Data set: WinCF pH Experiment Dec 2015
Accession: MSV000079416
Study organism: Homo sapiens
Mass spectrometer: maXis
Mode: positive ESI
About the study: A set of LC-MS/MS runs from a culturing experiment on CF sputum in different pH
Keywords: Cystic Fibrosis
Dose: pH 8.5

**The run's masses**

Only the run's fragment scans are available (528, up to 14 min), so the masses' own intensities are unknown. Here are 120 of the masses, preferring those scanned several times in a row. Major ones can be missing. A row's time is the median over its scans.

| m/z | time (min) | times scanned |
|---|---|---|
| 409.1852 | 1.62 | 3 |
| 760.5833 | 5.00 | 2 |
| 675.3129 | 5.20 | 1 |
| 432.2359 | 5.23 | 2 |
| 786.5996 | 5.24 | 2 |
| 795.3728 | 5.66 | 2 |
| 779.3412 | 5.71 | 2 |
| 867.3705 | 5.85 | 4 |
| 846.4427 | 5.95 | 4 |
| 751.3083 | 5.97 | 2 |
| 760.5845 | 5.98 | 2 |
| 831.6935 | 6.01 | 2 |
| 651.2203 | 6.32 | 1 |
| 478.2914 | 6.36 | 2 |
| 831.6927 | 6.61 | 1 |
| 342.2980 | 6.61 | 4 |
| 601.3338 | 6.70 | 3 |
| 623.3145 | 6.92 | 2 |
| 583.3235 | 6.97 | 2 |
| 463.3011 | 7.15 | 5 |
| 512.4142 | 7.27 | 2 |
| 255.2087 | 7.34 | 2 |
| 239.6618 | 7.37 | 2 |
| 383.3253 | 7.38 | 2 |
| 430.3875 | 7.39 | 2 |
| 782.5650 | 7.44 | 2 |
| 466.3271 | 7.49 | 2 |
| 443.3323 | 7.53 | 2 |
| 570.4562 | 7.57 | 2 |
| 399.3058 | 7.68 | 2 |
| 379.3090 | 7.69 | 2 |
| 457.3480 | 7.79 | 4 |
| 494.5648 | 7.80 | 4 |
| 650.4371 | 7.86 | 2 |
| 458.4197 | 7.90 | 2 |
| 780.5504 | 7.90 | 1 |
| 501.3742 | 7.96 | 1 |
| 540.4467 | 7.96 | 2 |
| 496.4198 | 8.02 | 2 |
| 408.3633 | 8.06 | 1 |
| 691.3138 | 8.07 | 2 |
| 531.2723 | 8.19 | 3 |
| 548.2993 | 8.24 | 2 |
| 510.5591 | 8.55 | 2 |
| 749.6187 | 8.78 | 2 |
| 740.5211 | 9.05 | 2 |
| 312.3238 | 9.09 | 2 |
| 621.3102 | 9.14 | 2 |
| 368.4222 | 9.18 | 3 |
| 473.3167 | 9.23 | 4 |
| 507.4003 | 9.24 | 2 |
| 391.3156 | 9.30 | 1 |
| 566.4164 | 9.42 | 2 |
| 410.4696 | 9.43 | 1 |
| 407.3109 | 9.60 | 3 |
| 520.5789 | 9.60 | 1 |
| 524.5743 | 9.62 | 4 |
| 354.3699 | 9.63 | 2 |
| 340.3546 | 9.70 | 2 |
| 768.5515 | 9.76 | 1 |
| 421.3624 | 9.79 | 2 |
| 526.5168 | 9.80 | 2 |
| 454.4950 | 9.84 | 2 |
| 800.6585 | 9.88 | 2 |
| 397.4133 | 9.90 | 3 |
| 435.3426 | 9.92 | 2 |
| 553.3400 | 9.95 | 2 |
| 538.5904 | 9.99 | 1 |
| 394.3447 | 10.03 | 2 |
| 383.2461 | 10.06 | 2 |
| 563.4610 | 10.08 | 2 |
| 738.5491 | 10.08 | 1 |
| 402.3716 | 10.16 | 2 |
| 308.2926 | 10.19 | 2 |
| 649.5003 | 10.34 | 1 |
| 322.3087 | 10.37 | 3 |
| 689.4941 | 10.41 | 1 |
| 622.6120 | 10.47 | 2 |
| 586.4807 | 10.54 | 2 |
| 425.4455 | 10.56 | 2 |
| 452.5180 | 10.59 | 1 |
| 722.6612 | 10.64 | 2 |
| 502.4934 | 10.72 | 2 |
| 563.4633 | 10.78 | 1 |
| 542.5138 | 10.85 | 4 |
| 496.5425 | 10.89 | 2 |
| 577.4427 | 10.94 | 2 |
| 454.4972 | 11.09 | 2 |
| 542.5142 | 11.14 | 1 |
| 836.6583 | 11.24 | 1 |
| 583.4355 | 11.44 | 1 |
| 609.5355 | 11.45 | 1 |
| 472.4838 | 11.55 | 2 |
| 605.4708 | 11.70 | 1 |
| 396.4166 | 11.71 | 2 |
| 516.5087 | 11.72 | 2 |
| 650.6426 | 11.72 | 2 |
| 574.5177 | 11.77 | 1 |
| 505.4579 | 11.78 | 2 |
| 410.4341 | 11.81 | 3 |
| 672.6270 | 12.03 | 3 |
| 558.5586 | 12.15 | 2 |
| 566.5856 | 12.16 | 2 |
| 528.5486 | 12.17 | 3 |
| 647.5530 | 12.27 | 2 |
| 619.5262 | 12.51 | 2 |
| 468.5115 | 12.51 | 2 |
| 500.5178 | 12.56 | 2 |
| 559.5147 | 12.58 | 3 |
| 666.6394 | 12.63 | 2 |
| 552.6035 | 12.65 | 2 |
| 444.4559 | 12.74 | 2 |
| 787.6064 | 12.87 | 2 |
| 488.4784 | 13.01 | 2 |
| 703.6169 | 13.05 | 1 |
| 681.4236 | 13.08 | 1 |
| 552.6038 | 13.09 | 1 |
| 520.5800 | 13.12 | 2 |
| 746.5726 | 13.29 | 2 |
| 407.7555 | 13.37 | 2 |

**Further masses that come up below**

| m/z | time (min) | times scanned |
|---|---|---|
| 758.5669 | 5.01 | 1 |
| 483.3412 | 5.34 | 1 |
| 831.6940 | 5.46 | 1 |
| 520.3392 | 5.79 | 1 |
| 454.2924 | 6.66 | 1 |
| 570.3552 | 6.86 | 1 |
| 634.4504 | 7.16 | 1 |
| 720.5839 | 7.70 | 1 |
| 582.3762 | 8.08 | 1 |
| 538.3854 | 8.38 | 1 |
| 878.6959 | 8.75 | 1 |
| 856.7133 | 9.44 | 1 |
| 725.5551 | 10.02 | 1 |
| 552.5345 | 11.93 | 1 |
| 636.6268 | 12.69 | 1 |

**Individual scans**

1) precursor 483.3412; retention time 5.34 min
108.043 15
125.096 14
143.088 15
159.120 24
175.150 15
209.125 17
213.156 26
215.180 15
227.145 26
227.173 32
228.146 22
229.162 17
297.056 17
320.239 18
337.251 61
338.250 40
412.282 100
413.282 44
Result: [M+NH4]+ of C26H43NO6; a weak lead is glycocholic acid, CC(CCC(=O)NCC(=O)O)C1CCC2C3C(O)CC4CC(O)CCC4(C)C3CC(O)C12C or something close to it.

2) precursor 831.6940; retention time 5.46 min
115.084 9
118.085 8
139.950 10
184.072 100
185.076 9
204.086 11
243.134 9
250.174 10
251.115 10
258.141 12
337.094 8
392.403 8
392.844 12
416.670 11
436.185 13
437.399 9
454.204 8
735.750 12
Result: Tentatively the lipid SM 42:1;O3 (C47H95N2O7P, [M+H]+). This scan alone may not settle the call.
Peaks: 251.115 = C9H20N2O4P+; 118.085 = C5H12NO2+

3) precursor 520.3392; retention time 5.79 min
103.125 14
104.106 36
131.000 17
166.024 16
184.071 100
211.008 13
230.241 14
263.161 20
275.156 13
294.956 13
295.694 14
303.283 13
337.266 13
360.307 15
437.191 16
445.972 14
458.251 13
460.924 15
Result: [M+H]+ of LPC 18:2, C26H50NO7P (rule-based lipid annotation).
Peaks: 360.307 = C20H42NO4+ (C6H9O3P lost); 166.024 = C8H6O4+•; 104.106 = C5H14NO+

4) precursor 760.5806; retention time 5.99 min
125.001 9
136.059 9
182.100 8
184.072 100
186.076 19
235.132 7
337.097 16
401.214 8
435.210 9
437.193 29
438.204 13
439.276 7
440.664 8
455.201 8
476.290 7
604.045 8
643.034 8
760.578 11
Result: Lipid: PC 34:1 (C42H82NO8P, [M+H]+).
Peaks: 760.578 = C42H83NO8P+ precursor; 435.210 = C20H36O8P+; 235.132 = C14H19O3+; 136.059 = C4H10NO4+

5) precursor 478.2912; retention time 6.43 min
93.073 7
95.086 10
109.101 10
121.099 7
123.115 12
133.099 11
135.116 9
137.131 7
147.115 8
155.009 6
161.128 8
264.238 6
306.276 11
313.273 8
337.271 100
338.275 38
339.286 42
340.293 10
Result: Fragments are those of a lysophosphatidylethanolamine. Mass fits LPE 18:2, C23H44NO7P, as [M+H]+.
Peaks: 339.286 = C21H39O3+ (C2H6NO4P lost); 337.271 = C21H37O3+ (C2H8NO4P lost); 313.273 = C19H37O3+ (C4H8NO4P lost); 155.009 = C3H8O5P+; 135.116 = C10H15+; 109.101 = C8H13+; 95.086 = C7H11+

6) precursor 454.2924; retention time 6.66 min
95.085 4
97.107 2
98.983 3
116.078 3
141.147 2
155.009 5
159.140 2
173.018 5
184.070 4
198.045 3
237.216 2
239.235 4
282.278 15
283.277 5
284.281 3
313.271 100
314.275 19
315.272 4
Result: Fragments are those of a lysophosphatidylethanolamine. Mass fits LPE 16:0, C21H44NO7P, as [M+H]+.
Peaks: 313.271 = C19H37O3+ (C2H8NO4P lost); 282.278 = C18H36NO+ (C3H9O6P lost); 239.235 = C16H31O+; 155.009 = C3H8O5P+; 95.085 = C7H11+

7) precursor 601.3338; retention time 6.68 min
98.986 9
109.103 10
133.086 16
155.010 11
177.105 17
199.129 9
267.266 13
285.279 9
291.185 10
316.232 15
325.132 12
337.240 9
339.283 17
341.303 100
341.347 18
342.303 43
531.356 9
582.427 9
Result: Probably LPI 18:0, C27H53O12P, as [M+H]+.
Peaks: 341.303 = C21H41O3+; 285.279 = C18H37O2+; 267.266 = C18H35O+; 155.010 = C3H8O5P+; 133.086 = C6H13O3+

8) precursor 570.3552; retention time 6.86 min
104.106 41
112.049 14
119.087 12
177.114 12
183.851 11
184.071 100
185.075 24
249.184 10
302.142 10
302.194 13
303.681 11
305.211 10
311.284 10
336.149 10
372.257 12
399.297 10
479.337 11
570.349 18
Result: lysophosphatidylcholine; LPC 22:5; C30H52NO7P; [M+H]+.
Peaks: 570.349 = C30H53NO7P+ precursor; 336.149 = C18H25O4P+•; 305.211 = C19H29O3+; 249.184 = C16H25O2+; 104.106 = C5H14NO+

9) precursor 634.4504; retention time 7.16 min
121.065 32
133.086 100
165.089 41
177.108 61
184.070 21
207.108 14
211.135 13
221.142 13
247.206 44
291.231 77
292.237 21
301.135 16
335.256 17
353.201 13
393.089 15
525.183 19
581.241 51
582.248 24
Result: Tentatively Nonoxynol-9, CCCCCCCCCc1ccc(OCCOCCOCCOCCOCCOCCOCCOCCOCCO)cc1 (C33H60O10, [M+NH4]+).
Ranked candidates for C33H60O10 [M+NH4]+: Nonoxynol-9, CCCCCCCCCc1ccc(OCCOCCOCCOCCOCCOCCOCCOCCOCCO)cc1 0.62; CCCCCCCCCc1ccccc1OCCOCCOCCOCCOCCOCCOCCOCCOCCO 0.04; something else 0.34
Peaks: 335.256 = C21H35O3+; 291.231 = C19H31O2+; 247.206 = C17H27O+; 211.135 = C15H17N+•; 133.086 = C6H13O3+; 121.065 = C8H9O+

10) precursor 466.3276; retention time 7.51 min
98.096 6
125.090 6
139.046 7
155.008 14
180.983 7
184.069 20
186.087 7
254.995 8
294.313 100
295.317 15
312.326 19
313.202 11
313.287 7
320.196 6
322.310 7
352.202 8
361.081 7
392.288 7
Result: Probably LPE O-18:1, C23H48NO6P, as [M+H]+.
Peaks: 392.288 = C20H43NO4P+ (C3H6O2 lost); 322.310 = C21H40NO+; 320.196 = C15H31NO4P+ (C8H18O2 lost); 312.326 = C20H42NO+ (C3H7O5P lost); 294.313 = C20H40N+ (C3H9O6P lost); 98.096 = C6H12N+

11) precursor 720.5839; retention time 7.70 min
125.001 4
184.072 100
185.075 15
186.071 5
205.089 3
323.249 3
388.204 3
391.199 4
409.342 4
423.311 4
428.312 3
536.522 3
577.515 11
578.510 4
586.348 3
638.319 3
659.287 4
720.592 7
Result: ether phosphatidylcholine; PC O-32:0; C40H82NO7P; [M+H]+.
Peaks: 720.592 = C40H83NO7P+ precursor; 577.515 = C37H69O4+; 409.342 = C22H50O4P+

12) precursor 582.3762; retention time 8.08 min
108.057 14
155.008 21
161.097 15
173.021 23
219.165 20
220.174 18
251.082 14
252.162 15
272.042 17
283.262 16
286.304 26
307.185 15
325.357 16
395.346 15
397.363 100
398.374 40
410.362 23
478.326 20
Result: Tentatively the lipid LPS 22:0 (C28H56NO9P, [M+H]+). This scan alone may not settle the call.
Peaks: 478.326 = C24H49NO6P+ (C4H8O3 lost); 410.362 = C25H48NO3+ (C3H9O6P lost); 397.363 = C25H49O3+ (C3H8NO6P lost); 283.262 = C18H35O2+; 272.042 = C11H13O6P+•; 251.082 = C13H16O3P+; 173.021 = C3H10O6P+

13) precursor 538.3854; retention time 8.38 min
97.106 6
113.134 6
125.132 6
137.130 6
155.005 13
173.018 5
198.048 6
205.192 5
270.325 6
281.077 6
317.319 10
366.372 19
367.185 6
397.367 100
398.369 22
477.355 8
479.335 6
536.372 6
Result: Fragments are those of a lysophosphatidylethanolamine. Mass fits LPE 22:0, C27H56NO7P, as [M+H]+.
Peaks: 397.367 = C25H49O3+ (C2H8NO4P lost); 367.185 = C16H32O7P+ (C11H25N lost); 366.372 = C24H48NO+ (C3H9O6P lost); 281.077 = C10H18O7P+; 125.132 = C9H17+

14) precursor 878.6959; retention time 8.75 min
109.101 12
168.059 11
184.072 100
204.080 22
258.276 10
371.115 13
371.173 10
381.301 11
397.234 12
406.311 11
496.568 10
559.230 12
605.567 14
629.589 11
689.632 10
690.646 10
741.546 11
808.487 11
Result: [M+H]+ of PC O-44:5, C52H96NO7P (rule-based lipid annotation).
Peaks: 690.646 = C41H89NO4P+ (C11H8O3 lost); 605.567 = C43H73O+; 406.311 = C28H40NO+; 204.080 = C15H10N+; 109.101 = C8H13+

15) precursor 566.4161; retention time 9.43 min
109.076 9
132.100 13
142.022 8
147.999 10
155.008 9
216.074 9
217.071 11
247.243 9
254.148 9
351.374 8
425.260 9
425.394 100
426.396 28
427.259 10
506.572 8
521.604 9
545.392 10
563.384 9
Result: LPE 24:0, C29H60NO7P, [M+H]+; lysophosphatidylethanolamine by its class-specific fragments.
Peaks: 425.394 = C27H53O3+ (C2H8NO4P lost); 247.243 = C18H31+

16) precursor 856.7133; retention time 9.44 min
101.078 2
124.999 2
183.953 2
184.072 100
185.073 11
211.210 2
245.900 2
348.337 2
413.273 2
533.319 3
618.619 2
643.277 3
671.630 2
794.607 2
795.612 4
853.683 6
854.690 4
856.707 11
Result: ether phosphatidylcholine; PC O-42:2; C50H98NO7P; [M+H]+. Sum composition; the individual chains are not resolved.

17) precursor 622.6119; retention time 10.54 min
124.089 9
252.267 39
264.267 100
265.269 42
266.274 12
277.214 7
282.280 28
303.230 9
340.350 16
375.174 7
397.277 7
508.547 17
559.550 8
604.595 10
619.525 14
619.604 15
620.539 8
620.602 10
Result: [M+H]+ of Cer 18:1;O2/22:0, C40H79NO3 (rule-based lipid annotation).
Peaks: 508.547 = C34H70NO+ (C6H10O2 lost); 282.280 = C18H36NO+; 277.214 = C18H29O2+; 264.267 = C18H34N+; 252.267 = C17H34N+

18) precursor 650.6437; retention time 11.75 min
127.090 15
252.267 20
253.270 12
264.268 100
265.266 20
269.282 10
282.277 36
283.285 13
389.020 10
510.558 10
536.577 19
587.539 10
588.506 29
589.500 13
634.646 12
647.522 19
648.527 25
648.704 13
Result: [M+H]+ of Cer 18:1;O2/24:0, C42H83NO3 (rule-based lipid annotation).
Peaks: 536.577 = C36H74NO+ (C6H10O2 lost); 510.558 = C34H72NO+ (C8H12O2 lost); 282.277 = C18H36NO+; 269.282 = C18H37O+; 264.268 = C18H34N+; 252.267 = C17H34N+

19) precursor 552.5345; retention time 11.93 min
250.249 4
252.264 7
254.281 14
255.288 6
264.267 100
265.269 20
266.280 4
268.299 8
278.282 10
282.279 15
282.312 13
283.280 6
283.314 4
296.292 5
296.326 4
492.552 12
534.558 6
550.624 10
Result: [M+H]+ of Cer 18:1;O2/17:0, C35H69NO3 (rule-based lipid annotation).
Peaks: 296.292 = C19H38NO+; 282.279 = C18H36NO+; 278.282 = C19H36N+; 268.299 = C18H38N+; 264.267 = C18H34N+

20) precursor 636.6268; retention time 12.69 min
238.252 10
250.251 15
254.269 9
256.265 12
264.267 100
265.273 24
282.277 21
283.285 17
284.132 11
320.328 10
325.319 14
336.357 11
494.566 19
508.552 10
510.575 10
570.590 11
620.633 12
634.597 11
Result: [M+H]+ of Cer 18:1;O2/23:0, C41H81NO3 (rule-based lipid annotation).
Peaks: 494.566 = C34H72N+ (C7H10O3 lost); 320.328 = C22H42N+; 282.277 = C18H36NO+; 264.267 = C18H34N+; 250.251 = C17H32N+; 238.252 = C16H32N+

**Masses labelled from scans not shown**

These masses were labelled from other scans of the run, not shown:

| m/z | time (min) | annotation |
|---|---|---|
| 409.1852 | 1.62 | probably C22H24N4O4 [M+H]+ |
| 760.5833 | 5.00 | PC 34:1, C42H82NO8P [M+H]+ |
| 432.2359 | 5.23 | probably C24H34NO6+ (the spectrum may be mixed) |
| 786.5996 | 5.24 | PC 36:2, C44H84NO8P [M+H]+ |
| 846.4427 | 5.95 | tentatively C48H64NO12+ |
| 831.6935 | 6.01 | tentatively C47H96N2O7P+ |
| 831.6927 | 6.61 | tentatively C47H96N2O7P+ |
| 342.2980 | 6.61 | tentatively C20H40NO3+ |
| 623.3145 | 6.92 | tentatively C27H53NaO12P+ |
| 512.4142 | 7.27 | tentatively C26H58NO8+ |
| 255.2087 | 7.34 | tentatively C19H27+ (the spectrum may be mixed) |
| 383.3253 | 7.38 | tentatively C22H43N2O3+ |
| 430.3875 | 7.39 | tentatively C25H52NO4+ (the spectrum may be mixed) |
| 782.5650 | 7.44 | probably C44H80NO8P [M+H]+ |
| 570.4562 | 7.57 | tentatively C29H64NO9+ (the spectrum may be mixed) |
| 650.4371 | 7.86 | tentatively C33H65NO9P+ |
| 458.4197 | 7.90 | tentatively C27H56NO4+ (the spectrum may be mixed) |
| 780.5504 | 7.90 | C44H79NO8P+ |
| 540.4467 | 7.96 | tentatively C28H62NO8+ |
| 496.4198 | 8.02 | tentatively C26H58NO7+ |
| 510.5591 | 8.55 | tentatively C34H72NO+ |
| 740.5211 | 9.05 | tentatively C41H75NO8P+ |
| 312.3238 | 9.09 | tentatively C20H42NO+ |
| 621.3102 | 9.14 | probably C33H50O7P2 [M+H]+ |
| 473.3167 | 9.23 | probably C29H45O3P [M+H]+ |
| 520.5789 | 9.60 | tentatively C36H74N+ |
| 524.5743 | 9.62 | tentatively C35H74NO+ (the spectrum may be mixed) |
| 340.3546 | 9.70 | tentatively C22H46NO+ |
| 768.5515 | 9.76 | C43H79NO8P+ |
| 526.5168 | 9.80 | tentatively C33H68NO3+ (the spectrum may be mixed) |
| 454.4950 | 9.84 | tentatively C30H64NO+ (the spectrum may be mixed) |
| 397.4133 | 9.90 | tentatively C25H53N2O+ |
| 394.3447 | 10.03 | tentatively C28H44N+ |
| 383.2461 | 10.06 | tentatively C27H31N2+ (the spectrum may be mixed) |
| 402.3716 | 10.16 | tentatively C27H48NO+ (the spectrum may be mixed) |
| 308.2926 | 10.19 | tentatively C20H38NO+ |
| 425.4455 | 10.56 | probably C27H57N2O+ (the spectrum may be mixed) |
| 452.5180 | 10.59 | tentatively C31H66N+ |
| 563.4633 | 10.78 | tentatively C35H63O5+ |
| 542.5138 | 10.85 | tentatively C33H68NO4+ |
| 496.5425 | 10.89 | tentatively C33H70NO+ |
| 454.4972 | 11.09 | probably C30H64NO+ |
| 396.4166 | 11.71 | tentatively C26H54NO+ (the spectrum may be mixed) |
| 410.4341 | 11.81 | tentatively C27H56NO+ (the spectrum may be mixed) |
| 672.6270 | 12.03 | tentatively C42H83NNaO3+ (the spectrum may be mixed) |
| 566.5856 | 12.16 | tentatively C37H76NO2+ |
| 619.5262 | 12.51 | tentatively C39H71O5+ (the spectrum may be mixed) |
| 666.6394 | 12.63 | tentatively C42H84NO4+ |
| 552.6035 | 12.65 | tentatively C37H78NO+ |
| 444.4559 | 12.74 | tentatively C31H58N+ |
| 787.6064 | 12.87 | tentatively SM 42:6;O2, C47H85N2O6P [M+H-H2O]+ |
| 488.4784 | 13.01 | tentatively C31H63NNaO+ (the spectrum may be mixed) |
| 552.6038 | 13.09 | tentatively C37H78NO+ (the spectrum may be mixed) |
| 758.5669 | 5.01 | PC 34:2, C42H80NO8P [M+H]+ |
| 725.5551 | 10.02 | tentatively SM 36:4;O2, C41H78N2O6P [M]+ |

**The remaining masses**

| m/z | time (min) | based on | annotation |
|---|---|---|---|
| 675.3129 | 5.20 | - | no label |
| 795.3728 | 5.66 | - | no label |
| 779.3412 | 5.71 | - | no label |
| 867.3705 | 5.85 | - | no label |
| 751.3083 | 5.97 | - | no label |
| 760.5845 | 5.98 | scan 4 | PC 34:1, C42H82NO8P [M+H]+ |
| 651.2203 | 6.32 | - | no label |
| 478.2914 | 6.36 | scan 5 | LPE 18:2, C23H44NO7P [M+H]+ |
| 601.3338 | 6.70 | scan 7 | likely LPI 18:0, C27H53O12P [M+H]+ |
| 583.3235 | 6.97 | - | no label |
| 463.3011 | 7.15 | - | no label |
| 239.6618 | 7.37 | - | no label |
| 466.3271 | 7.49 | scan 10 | likely LPE O-18:1, C23H48NO6P [M+H]+ |
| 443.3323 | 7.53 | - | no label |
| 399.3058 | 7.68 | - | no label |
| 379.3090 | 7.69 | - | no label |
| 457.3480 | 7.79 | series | probably an ethoxylated polymer, one of a series 44.026 Da apart in neutral mass |
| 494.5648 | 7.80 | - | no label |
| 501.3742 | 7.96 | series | probably an ethoxylated polymer, one of a series 44.026 Da apart in neutral mass |
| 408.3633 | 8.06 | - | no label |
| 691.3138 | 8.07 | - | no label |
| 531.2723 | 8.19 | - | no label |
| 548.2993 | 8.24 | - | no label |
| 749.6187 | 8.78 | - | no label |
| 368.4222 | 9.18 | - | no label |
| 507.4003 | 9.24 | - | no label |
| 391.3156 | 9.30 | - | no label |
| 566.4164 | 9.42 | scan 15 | LPE 24:0, C29H60NO7P [M+H]+ |
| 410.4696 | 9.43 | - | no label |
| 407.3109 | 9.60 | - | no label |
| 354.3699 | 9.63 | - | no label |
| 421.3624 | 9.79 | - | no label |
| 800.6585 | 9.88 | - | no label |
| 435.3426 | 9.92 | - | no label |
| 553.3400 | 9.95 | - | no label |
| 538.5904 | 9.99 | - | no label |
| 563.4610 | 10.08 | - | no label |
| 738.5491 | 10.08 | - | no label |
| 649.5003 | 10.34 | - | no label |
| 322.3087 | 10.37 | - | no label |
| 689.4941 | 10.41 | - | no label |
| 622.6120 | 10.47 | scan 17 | Cer 18:1;O2/22:0, C40H79NO3 [M+H]+ |
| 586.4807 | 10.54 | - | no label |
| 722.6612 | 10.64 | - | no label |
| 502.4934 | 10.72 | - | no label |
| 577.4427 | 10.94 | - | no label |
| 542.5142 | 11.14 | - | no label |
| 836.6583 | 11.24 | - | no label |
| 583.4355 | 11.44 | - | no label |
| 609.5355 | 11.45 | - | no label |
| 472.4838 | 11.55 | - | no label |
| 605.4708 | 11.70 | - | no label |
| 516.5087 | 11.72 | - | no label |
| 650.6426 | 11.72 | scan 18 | Cer 18:1;O2/24:0, C42H83NO3 [M+H]+ |
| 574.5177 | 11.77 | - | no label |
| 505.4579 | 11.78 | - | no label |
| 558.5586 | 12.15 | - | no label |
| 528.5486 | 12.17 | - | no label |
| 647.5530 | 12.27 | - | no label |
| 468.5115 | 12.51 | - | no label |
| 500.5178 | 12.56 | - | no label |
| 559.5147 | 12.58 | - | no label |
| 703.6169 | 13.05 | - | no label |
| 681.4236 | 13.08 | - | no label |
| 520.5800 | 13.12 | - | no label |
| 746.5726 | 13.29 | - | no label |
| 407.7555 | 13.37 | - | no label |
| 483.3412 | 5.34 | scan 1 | tentatively glycocholic acid or an isomer, C26H43NO6 [M+NH4]+ |
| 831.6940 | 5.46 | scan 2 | tentatively SM 42:1;O3, C47H95N2O7P [M+H]+ |
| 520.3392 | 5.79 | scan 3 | LPC 18:2, C26H50NO7P [M+H]+ |
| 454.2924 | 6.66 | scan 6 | LPE 16:0, C21H44NO7P [M+H]+ |
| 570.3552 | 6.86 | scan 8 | LPC 22:5, C30H52NO7P [M+H]+ |
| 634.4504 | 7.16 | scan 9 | tentatively Nonoxynol-9, C33H60O10 [M+NH4]+, usually a lab contaminant |
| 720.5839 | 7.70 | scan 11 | PC O-32:0, C40H82NO7P [M+H]+ |
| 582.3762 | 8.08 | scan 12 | tentatively LPS 22:0, C28H56NO9P [M+H]+ |
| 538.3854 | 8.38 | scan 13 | LPE 22:0, C27H56NO7P [M+H]+ |
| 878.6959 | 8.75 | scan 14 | PC O-44:5, C52H96NO7P [M+H]+ |
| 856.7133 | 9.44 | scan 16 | PC O-42:2, C50H98NO7P [M+H]+ |
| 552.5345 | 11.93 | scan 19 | Cer 18:1;O2/17:0, C35H69NO3 [M+H]+ |
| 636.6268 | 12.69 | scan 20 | Cer 18:1;O2/23:0, C41H81NO3 [M+H]+ |

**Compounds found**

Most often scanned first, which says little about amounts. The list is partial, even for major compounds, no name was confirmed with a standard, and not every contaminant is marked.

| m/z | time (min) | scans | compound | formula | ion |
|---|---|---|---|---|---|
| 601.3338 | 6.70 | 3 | likely LPI 18:0 | C27H53O12P | [M+H]+ |
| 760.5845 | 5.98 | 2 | PC 34:1 | C42H82NO8P | [M+H]+ |
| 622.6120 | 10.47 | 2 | Cer 18:1;O2/22:0 | C40H79NO3 | [M+H]+ |
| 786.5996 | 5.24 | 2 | PC 36:2 | C44H84NO8P | [M+H]+ |
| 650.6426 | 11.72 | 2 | Cer 18:1;O2/24:0 | C42H83NO3 | [M+H]+ |
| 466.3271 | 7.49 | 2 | likely LPE O-18:1 | C23H48NO6P | [M+H]+ |
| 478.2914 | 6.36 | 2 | LPE 18:2 | C23H44NO7P | [M+H]+ |
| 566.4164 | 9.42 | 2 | LPE 24:0 | C29H60NO7P | [M+H]+ |
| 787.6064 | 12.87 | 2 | tentatively SM 42:6;O2 | C47H85N2O6P | [M+H-H2O]+ |
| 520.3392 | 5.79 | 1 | LPC 18:2 | C26H50NO7P | [M+H]+ |
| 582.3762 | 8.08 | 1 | tentatively LPS 22:0 | C28H56NO9P | [M+H]+ |
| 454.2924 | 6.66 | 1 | LPE 16:0 | C21H44NO7P | [M+H]+ |
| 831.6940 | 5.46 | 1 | tentatively SM 42:1;O3 | C47H95N2O7P | [M+H]+ |
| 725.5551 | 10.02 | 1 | tentatively SM 36:4;O2 | C41H78N2O6P | [M]+ |
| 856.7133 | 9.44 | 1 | PC O-42:2 | C50H98NO7P | [M+H]+ |
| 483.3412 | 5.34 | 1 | tentatively glycocholic acid or an isomer | C26H43NO6 | [M+NH4]+ |
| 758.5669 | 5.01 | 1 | PC 34:2 | C42H80NO8P | [M+H]+ |
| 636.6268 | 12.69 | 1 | Cer 18:1;O2/23:0 | C41H81NO3 | [M+H]+ |
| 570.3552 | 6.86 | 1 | LPC 22:5 | C30H52NO7P | [M+H]+ |
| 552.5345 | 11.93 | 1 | Cer 18:1;O2/17:0 | C35H69NO3 | [M+H]+ |
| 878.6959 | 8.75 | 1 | PC O-44:5 | C52H96NO7P | [M+H]+ |
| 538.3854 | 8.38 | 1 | LPE 22:0 | C27H56NO7P | [M+H]+ |
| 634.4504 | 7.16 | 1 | tentatively Nonoxynol-9, usually a lab contaminant | C33H60O10 | [M+NH4]+ |
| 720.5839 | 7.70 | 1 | PC O-32:0 | C40H82NO7P | [M+H]+ |